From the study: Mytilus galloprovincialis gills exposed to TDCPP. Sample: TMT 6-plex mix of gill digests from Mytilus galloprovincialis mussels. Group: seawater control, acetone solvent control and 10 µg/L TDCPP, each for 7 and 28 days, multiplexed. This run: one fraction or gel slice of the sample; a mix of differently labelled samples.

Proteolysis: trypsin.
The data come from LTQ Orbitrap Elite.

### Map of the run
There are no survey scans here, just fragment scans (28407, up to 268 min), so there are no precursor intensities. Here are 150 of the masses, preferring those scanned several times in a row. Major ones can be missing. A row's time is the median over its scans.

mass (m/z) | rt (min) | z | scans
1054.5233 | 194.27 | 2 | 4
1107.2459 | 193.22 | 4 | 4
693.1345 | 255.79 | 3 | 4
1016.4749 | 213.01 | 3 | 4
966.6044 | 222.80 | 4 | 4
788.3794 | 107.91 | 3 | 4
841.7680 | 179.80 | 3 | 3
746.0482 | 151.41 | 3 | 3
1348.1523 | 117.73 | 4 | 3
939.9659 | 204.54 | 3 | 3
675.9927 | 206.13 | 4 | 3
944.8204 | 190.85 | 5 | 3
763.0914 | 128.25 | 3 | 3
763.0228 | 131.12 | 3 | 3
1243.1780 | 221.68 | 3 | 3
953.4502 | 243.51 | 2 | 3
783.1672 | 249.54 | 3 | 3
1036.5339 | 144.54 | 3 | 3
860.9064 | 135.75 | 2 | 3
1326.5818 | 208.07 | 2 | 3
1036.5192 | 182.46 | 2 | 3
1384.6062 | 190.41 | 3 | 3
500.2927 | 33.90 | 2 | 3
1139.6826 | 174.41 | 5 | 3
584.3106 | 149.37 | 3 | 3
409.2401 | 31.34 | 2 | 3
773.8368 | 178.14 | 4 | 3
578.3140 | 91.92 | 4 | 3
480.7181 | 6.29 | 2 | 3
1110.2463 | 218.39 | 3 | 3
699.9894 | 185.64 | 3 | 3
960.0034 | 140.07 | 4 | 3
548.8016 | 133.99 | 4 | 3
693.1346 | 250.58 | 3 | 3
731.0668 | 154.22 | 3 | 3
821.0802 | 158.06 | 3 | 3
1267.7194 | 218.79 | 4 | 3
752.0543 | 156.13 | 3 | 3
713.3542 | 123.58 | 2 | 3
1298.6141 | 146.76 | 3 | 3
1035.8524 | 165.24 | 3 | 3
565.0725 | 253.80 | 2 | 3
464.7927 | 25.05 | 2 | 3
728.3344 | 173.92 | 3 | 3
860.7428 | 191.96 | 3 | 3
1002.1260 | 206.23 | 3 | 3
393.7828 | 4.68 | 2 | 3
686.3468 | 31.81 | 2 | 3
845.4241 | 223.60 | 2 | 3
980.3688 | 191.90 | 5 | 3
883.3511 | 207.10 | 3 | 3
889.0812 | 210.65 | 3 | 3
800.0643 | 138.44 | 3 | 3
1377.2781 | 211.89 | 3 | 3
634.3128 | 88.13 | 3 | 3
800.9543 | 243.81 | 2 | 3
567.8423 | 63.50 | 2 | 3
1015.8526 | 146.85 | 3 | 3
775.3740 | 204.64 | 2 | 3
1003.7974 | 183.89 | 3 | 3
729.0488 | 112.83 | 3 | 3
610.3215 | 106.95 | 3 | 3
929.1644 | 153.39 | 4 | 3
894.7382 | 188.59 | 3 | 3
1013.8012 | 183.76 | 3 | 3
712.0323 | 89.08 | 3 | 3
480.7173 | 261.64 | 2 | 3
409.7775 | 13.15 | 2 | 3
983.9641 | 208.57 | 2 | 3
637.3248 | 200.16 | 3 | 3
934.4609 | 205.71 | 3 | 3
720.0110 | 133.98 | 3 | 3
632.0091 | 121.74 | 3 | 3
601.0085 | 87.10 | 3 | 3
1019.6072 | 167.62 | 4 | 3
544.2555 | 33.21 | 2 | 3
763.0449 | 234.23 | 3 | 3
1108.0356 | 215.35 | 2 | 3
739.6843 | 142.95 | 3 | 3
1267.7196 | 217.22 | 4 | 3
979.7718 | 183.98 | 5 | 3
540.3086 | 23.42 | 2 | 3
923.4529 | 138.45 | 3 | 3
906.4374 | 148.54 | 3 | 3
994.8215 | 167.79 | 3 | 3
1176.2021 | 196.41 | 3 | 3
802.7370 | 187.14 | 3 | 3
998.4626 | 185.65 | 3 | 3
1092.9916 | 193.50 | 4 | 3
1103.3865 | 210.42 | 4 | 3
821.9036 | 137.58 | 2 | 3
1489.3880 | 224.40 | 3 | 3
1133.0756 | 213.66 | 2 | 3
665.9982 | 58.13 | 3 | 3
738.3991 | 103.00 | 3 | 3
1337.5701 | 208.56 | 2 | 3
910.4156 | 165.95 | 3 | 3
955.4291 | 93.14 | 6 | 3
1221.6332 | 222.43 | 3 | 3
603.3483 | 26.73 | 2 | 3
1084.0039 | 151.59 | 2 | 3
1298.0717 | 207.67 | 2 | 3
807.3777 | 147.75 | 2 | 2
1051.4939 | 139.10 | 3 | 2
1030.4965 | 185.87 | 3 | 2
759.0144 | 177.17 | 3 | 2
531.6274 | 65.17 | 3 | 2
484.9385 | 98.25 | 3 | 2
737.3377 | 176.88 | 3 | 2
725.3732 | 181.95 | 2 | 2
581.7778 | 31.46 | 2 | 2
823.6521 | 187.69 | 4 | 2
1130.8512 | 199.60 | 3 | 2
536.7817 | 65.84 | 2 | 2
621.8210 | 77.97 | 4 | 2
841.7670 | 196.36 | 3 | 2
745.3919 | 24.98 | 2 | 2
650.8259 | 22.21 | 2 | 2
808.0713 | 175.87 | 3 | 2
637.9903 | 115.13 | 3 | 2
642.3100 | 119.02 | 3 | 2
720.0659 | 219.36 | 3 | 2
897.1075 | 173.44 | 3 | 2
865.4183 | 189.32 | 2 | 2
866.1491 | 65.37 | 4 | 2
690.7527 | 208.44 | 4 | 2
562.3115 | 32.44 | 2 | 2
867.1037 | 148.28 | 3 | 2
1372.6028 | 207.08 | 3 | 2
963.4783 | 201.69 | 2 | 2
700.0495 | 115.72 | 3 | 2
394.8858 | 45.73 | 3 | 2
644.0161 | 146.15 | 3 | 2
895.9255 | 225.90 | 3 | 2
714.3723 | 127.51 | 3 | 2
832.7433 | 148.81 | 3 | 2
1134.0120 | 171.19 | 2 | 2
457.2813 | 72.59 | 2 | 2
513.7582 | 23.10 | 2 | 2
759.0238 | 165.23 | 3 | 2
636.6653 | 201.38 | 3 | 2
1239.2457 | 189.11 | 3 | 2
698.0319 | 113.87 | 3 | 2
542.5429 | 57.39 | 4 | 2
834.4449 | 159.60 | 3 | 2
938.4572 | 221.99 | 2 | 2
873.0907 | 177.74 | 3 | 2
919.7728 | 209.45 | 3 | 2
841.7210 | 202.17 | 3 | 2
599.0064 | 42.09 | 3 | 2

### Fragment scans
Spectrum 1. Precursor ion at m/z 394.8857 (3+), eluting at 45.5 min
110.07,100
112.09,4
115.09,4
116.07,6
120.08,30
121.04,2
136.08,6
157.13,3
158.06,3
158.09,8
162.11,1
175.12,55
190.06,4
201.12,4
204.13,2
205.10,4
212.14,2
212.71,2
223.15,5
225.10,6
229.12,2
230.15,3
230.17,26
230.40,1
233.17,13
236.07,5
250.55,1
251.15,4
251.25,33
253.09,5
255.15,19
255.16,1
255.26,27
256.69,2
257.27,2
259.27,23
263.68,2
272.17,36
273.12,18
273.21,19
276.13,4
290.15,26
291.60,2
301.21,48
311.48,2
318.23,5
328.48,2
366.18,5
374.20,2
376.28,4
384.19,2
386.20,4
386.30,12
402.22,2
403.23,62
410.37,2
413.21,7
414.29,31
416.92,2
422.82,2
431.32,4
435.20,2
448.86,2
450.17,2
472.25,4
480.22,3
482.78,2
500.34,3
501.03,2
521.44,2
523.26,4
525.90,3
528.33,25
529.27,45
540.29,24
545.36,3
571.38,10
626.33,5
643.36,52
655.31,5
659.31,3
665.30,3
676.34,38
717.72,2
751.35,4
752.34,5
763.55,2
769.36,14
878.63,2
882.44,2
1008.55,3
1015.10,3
Sequence: (tmt)-AINDHLDR - 99%
Protein: B box-type domain-containing protein (MGAL_10B085314, A0A8B6GPE8)
Peak assignments: y1 = 175.12, y2 = 290.15, y3 = 403.23, y4 = 540.29, y5 = 655.31, y6 = 769.36, y7 = 882.44, b1 = 301.21, b2 = 414.29, b3 = 528.33, b4 = 643.36, y1-NH3 = 158.09, y2-NH3 = 273.12, y3-NH3 = 386.20, y4-NH3 = 523.26, y6-H2O = 751.35, y6-NH3 = 752.34, b4-NH3 = 626.33, a1 = 273.21, a2 = 386.30, a3 = 500.34, internal LD-CO = 201.12, internal HL-CO = 223.15, internal DH-CO = 225.10, internal LD = 229.12, internal HL = 251.15, internal DH = 253.09, internal DHL = 366.18, internal INDH = 480.22, Imm-H = 110.07, Imm-R-NH3 = 112.09, whole tag = 230.17

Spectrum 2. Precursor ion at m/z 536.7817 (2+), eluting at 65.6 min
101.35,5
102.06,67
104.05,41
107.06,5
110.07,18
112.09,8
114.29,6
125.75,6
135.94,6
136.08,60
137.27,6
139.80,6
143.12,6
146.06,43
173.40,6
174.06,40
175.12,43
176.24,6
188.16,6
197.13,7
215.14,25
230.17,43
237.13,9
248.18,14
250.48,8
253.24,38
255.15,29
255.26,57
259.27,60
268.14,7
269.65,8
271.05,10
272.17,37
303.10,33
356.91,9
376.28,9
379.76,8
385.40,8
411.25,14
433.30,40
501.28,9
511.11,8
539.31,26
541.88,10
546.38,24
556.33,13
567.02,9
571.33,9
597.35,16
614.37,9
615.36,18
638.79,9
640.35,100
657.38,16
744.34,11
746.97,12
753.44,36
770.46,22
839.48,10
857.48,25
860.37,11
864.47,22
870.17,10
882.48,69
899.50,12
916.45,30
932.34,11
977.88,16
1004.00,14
Sequence: (ac)-MELTQRPR - 99%
Protein: ADP-ribosylation factor 1 (MGAL_10B027384, A0A8B6D0Q7)
Peak assignments: y1 = 175.12, y2 = 272.17, y4 = 556.33, y5 = 657.38, y6 = 770.46, y7 = 899.50, b1 = 174.06, b2 = 303.10, y2-NH3 = 255.15, y3-NH3 = 411.25, y4-NH3 = 539.31, y5-NH3 = 640.35, y6-NH3 = 753.44, y7-NH3 = 882.48, a1 = 146.06, Imm-E = 102.06, Imm-M = 104.05, Imm-R-NH3 = 112.09

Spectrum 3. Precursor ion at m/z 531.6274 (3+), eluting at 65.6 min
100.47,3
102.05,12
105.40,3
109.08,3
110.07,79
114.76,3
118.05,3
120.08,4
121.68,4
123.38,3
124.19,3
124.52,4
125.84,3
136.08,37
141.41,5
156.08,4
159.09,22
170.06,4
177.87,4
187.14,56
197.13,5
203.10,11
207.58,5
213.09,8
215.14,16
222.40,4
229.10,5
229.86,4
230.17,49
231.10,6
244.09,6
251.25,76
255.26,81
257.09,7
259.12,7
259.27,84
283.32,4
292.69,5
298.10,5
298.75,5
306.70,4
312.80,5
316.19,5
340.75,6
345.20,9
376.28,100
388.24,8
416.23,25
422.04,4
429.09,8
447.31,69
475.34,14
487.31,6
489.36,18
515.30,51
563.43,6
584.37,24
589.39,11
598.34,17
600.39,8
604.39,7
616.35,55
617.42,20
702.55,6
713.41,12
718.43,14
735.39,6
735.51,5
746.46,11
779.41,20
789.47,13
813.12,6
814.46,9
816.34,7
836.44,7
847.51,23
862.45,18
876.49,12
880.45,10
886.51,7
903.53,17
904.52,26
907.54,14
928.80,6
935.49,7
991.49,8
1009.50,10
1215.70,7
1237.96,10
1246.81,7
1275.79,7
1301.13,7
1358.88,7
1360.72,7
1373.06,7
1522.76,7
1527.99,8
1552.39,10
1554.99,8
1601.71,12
Sequence: (tmt)-DAVTYTEHAK(tmt) - 99%
Protein: Histone H4 (Q6WV90)
Peak assignments: y1 = 376.28, y2 = 447.31, y3 = 584.37, y3^2 = 292.69, y4 = 713.41, y5 = 814.46, b1 = 345.20, b2 = 416.23, b3 = 515.30, b4 = 616.35, b5 = 779.41, b6 = 880.45, b7 = 1009.50, b4-H2O = 598.34, b6-H2O = 862.45, b7-H2O = 991.49, a2 = 388.24, a3 = 487.31, Imm-E = 102.05, Imm-H = 110.07, Imm-Y = 136.08, whole tag = 230.17

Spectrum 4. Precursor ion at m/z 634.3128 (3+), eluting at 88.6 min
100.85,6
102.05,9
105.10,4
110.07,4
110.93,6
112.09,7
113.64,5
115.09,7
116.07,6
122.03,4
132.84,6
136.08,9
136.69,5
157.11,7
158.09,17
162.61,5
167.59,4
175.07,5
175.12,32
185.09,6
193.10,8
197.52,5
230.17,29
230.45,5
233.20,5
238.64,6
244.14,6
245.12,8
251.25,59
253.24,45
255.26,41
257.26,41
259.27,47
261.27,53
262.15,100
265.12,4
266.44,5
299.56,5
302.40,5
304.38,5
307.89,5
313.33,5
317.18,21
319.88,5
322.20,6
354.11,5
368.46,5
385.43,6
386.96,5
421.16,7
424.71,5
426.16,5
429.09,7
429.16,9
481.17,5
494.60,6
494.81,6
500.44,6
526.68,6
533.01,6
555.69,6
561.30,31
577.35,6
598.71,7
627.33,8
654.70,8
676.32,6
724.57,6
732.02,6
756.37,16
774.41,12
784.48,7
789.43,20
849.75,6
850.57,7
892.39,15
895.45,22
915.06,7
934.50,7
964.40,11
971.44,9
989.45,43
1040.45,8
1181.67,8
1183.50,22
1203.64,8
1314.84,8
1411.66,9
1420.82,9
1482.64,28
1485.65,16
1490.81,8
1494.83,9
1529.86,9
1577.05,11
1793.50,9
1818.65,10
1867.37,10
Sequence: (tmt)-FYSERPSEDAIDSR - 99%
Protein: EF-hand domain-containing family member C2 (MGAL_10B086786, A0A8B6FB46)
Peak assignments: y1 = 175.12, y2 = 262.15, y5 = 561.30, y6 = 676.32, y8 = 892.39, y9 = 989.45, b3 = 627.33, b4 = 756.37, b10 = 1411.66, y1-H2O = 157.11, y1-NH3 = 158.09, y2-H2O = 244.14, y2-NH3 = 245.12, y9-H2O = 971.44, b5-NH3 = 895.45, internal PSED = 429.16, Imm-E = 102.05, Imm-R-NH3 = 112.09, Imm-Y = 136.08, whole tag = 230.17

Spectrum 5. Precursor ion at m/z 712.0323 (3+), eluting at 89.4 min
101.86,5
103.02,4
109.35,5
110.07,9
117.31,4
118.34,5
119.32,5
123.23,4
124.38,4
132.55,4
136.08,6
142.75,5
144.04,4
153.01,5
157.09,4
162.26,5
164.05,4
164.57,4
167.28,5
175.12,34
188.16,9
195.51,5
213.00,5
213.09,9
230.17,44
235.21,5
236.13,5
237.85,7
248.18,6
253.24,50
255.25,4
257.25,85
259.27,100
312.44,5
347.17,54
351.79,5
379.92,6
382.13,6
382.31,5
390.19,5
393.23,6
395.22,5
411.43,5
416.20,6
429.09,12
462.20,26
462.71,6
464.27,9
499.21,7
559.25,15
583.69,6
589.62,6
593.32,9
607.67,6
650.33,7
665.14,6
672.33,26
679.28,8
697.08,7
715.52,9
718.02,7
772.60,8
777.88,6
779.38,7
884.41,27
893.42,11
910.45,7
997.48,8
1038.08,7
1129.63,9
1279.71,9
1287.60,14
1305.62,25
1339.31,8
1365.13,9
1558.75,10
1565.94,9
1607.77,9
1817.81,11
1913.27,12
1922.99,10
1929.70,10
Sequence: (tmt)-YAEGENK(tmt)PDLPN(deam)GDR - 99%
Protein: VWFC domain-containing protein (MGAL_10B074676, A0A8B6EZH8)
Peak assignments: y1 = 175.12, y3 = 347.17, y4 = 462.20, y5 = 559.25, y6 = 672.33, y8 = 884.41, b1 = 393.23, b2 = 464.27, b3 = 593.32, b4 = 650.33, b5 = 779.38, b6 = 893.42, Imm-Y = 136.08, whole tag = 230.17

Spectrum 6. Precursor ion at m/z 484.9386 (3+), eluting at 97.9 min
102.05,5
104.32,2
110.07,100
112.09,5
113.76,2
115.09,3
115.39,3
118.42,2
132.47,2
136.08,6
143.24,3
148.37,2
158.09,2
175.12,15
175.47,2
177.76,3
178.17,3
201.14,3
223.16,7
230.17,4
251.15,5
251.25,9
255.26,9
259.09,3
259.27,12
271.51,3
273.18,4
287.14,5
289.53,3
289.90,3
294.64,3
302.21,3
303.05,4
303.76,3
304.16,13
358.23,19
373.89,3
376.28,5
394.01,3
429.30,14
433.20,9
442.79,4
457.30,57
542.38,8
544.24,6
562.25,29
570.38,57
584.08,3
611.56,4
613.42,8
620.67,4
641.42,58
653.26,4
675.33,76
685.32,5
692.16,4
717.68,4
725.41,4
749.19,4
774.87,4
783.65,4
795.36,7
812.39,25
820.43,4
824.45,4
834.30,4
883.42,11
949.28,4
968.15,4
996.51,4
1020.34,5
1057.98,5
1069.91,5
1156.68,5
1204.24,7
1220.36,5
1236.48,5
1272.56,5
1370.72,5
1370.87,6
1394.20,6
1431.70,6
Sequence: (tmt)-AGVLAHLEEER - 99%
Protein: Myosin heavy chain (MGAL_10B062845, A0A8B6EPW8)
Peak assignments: y1 = 175.12, y2 = 304.16, y3 = 433.20, y4 = 562.25, y5 = 675.33, y6 = 812.39, y7 = 883.42, y8 = 996.51, b2 = 358.23, b3 = 457.30, b4 = 570.38, b5 = 641.42, y1-NH3 = 158.09, y2-NH3 = 287.14, y4-H2O = 544.24, y6-NH3 = 795.36, a3 = 429.30, a4 = 542.38, a5 = 613.42, internal HL-CO = 223.16, internal HL = 251.15, internal EE = 259.09, Imm-E = 102.05, Imm-H = 110.07, Imm-R-NH3 = 112.09, whole tag = 230.17

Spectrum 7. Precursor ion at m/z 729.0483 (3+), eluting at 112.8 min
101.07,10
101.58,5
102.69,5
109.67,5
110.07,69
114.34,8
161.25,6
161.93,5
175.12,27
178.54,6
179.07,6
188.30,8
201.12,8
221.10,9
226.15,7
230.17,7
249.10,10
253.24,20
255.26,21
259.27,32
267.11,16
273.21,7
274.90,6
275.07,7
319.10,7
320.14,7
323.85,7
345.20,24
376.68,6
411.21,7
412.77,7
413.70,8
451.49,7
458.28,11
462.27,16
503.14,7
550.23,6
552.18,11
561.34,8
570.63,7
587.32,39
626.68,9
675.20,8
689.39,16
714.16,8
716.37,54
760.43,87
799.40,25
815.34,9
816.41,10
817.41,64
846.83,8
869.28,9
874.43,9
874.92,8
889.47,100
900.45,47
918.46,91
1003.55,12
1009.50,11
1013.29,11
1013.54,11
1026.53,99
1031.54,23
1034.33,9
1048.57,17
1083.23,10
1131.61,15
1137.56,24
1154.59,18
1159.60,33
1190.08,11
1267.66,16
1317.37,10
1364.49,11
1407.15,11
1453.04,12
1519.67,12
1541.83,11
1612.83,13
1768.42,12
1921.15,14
Sequence: (tmt)-DLEETTLQHEAQVSSLR - 99%
Protein: Myosin heavy chain (MHC, Q9U0S7)
Peak assignments: y1 = 175.12, y4 = 462.27, y5 = 561.34, y6 = 689.39, y7 = 760.43, y8 = 889.47, y9 = 1026.53, y10 = 1154.59, y11 = 1267.66, b1 = 345.20, b2 = 458.28, b3 = 587.32, b4 = 716.37, b5 = 817.41, b6 = 918.46, b7 = 1031.54, b8 = 1159.60, y9-NH3 = 1009.50, y10-NH3 = 1137.56, b5-H2O = 799.40, b6-H2O = 900.45, b7-H2O = 1013.54, a7 = 1003.55, a8 = 1131.61, internal SL = 201.12, internal HE-H2O = 249.10, internal HE = 267.11, Imm-Q = 101.07, Imm-H = 110.07, whole tag = 230.17

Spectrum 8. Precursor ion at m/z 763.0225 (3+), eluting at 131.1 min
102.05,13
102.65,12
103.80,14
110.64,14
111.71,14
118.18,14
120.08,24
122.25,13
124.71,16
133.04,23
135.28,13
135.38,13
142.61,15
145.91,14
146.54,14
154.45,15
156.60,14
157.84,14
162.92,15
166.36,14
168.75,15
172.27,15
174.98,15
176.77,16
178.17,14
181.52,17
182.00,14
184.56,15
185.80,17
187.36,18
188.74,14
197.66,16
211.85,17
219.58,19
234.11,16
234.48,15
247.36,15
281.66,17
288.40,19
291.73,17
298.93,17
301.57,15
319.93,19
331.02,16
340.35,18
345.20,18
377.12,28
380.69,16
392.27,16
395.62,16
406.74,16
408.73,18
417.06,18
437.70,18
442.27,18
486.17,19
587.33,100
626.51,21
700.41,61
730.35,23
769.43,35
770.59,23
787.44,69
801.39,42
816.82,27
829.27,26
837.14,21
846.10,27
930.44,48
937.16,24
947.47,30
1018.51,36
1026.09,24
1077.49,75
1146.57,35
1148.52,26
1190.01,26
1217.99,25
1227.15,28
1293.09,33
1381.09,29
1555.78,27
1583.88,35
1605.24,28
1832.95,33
Sequence: (tmt)-DLELSC(cam)AQFEATEQNM(ox)R - 90%
Protein: Paramyosin (O96064)
Peak assignments: b1 = 345.20, b3 = 587.33, b4 = 700.41, b5 = 787.44, b6 = 947.47, b7 = 1018.51, b8 = 1146.57, y6-CH4SO = 730.35, y7-CH4SO = 801.39, b5-H2O = 769.43, Imm-E = 102.05, Imm-F = 120.08, Imm-C(cam) = 133.04

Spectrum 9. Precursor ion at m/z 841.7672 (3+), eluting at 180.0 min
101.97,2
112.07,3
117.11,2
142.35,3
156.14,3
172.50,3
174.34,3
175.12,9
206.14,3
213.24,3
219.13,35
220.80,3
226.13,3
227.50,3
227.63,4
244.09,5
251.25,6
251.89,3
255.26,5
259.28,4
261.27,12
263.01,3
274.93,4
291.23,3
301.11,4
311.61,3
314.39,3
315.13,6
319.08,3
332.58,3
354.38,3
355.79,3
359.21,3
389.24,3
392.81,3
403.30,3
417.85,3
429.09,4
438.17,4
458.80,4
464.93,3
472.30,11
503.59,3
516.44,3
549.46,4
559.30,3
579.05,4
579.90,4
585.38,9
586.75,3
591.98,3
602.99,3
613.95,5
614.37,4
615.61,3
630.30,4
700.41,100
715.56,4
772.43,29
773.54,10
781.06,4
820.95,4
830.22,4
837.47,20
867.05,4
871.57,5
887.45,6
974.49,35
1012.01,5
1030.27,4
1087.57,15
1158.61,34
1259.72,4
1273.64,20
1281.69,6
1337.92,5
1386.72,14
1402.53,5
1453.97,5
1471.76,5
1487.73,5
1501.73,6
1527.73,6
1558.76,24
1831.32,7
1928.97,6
Sequence: (tmt)-ELLDHQGDIDALSDAAQDLVR - 99%
Protein: Nesprin-1 (MGAL_10B088968, A0A8B6F2T3)
Peak assignments: y1 = 175.12, y7 = 772.43, y8 = 887.45, y9 = 974.49, y10 = 1087.57, y11 = 1158.61, y12 = 1273.64, y13 = 1386.72, y14 = 1501.73, y15 = 1558.76, b1 = 359.21, b2 = 472.30, b3 = 585.38, b4 = 700.41, b5 = 837.47, internal QD = 244.09, internal QGD = 301.11, internal AQD = 315.13, internal DHQG = 438.17

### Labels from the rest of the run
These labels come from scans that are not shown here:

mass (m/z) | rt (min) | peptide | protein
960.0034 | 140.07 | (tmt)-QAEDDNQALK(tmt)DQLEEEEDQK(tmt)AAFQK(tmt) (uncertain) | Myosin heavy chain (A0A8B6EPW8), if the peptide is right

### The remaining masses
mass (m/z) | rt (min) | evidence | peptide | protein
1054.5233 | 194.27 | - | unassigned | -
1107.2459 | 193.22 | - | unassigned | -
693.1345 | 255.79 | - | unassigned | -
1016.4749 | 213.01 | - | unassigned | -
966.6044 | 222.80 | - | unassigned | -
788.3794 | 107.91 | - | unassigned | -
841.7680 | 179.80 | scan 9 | (tmt)-ELLDHQGDIDALSDAAQDLVR | Nesprin-1 (A0A8B6F2T3)
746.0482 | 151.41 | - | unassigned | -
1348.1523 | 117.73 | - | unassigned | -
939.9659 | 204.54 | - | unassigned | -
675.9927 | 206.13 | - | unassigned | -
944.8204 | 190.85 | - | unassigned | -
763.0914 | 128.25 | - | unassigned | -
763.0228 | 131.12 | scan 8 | (tmt)-DLELSC(cam)AQFEATEQNM(ox)R | Paramyosin (O96064)
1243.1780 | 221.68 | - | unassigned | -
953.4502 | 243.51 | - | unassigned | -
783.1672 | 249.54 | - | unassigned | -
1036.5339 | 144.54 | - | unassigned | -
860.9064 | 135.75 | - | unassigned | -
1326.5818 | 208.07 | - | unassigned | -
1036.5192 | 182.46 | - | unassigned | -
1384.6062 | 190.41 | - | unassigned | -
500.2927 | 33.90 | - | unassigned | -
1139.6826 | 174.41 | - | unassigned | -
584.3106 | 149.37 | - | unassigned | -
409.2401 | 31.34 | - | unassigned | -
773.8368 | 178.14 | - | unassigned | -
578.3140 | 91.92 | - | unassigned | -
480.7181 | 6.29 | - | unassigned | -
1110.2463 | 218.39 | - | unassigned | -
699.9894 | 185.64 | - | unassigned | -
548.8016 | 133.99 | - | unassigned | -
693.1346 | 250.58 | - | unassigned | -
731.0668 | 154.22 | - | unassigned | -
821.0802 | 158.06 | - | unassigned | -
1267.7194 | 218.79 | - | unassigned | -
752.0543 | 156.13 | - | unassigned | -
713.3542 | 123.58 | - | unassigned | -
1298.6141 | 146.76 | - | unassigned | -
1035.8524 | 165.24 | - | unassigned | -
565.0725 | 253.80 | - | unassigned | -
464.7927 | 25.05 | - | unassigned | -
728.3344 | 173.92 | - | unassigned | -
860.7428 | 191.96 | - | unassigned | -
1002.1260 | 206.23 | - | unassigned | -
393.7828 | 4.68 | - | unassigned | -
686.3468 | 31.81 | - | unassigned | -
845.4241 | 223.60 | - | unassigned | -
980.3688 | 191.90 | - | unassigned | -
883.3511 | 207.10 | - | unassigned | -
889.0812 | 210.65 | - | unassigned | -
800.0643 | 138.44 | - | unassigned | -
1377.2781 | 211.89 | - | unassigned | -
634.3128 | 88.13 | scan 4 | (tmt)-FYSERPSEDAIDSR | EF-hand domain-containing family member C2 (A0A8B6FB46)
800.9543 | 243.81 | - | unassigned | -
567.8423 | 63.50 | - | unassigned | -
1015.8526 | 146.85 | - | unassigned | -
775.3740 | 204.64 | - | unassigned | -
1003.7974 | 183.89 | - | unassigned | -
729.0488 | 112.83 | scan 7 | (tmt)-DLEETTLQHEAQVSSLR | MHC
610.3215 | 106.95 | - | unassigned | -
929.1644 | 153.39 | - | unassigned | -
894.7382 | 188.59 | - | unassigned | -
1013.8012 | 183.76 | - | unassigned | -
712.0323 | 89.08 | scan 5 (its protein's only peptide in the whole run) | (tmt)-YAEGENK(tmt)PDLPN(deam)GDR | VWFC domain-containing protein (A0A8B6EZH8) (rests on one peptide)
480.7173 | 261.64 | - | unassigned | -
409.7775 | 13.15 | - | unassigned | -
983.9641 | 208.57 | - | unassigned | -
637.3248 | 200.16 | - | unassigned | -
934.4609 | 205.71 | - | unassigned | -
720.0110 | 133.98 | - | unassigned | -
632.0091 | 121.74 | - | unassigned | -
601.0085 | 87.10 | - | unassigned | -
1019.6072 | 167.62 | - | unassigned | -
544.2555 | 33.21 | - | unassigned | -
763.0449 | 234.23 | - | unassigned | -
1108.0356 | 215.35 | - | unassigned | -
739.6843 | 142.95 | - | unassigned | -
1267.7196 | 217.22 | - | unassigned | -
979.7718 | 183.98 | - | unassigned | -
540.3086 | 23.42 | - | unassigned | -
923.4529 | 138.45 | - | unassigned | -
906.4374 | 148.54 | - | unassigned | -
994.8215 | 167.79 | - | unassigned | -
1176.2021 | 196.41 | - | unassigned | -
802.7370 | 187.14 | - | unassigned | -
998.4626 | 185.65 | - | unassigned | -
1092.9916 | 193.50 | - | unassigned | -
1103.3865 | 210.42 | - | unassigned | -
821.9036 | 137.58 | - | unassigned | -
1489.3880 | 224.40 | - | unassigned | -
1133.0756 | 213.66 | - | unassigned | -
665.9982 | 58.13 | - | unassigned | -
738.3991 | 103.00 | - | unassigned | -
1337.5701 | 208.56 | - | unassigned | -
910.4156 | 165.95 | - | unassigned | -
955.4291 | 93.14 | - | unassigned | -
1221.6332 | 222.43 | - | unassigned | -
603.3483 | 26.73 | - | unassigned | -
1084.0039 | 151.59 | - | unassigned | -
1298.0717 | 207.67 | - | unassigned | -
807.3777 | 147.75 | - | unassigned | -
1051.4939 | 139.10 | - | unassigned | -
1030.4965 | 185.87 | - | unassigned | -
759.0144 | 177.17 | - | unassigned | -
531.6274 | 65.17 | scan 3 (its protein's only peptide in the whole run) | (tmt)-DAVTYTEHAK(tmt) | Histone H4 (Q6WV90) (rests on one peptide)
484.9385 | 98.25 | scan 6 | (tmt)-AGVLAHLEEER | Myosin heavy chain (A0A8B6EPW8)
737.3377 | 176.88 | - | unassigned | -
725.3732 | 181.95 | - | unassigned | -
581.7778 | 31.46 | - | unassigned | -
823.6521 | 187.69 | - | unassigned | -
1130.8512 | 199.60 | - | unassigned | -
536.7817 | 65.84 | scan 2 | (ac)-MELTQRPR | ADP-ribosylation factor 1 (A0A8B6D0Q7)
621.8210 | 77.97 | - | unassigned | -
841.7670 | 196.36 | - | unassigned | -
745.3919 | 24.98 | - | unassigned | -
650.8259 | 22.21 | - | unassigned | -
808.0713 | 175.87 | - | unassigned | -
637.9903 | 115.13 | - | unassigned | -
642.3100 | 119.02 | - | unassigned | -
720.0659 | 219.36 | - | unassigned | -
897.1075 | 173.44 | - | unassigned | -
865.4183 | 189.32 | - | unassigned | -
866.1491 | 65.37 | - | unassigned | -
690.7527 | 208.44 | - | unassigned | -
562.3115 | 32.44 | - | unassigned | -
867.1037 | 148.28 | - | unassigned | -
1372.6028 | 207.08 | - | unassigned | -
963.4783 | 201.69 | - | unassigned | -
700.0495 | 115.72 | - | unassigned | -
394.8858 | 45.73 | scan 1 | (tmt)-AINDHLDR | B box-type domain-containing protein (A0A8B6GPE8)
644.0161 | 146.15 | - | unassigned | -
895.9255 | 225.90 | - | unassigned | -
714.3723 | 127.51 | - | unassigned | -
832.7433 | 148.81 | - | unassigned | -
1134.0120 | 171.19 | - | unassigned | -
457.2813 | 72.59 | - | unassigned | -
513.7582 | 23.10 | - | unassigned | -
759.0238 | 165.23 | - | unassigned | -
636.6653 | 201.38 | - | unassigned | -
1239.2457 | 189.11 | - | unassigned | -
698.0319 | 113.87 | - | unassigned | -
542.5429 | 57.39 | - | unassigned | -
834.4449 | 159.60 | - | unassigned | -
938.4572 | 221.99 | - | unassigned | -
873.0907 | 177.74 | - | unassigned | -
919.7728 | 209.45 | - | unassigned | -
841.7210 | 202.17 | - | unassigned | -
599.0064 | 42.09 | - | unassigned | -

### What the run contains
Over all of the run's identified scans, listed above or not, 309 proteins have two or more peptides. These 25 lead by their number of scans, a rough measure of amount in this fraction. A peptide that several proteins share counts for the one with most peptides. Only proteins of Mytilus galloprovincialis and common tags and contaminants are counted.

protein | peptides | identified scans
Rootletin (MGAL_10B030738, A0A8B6DTX0) | 39 | 49
Uncharacterized protein (MGAL_10B077567, A0A8B6HIV7) | 18 | 26
Spectrin alpha (MGAL_10B045158, A0A8B6D810) | 16 | 19
Actin (MGAL_10B092169A, A0A8B6GYR0) | 8 | 17
Dynein heavy chain, axonemal (MGAL_10B063050, A0A8B6DPS1) | 13 | 14
Collagen, type VI, alpha (MGAL_10B022863, A0A8B6H779) | 12 | 12
Tropomyosin (P91958) | 8 | 12
Myosin heavy chain (MGAL_10B062845, A0A8B6EPW8) | 9 | 11
Major vault protein (MGAL_10B062589, A0A8B6C847) | 9 | 11
Protein disulfide-isomerase (MGAL_10B011470, A0A8B6EJ02) | 7 | 10
SCO-spondin (MGAL_10B040589, A0A8B6DPQ0) | 9 | 9
Na(+)/H(+) exchange regulatory cofactor NHE-RF1 (MGAL_10B090183, A0A8B6EU84) | 7 | 9
Uncharacterized protein (MGAL_10B083169, A0A8B6CU91) | 3 | 8
Paramyosin (O96064) | 7 | 7
Spectrin beta chain (MGAL_10B079156, A0A8B6DD73) | 7 | 7
Myosin heavy chain (MHC, Q9U0S7) | 6 | 7
LIM zinc-binding domain-containing protein (MGAL_10B005440, A0A8B6GV25) | 6 | 7
ATP synthase subunit alpha (MGAL_10B056553, A0A8B6CRC1) | 6 | 7
Isocitrate dehydrogenase [NADP] (I1VYX4) | 6 | 7
EF-hand domain-containing family member C2 (MGAL_10B086786, A0A8B6FB46) | 5 | 7
Actinin alpha (MGAL_10B074205, A0A8B6H3U1) | 5 | 7
Tubulin alpha chain (MGAL_10B003789, A0A8B6G8A7) | 5 | 7
Actin-related protein 3 (MGAL_10B075823, A0A8B6HDJ4) | 5 | 7
Uncharacterized protein (MGAL_10B061575, A0A8B6EA84) | 5 | 7
Hemicentin (MGAL_10B052986, A0A8B6GHQ6) | 4 | 7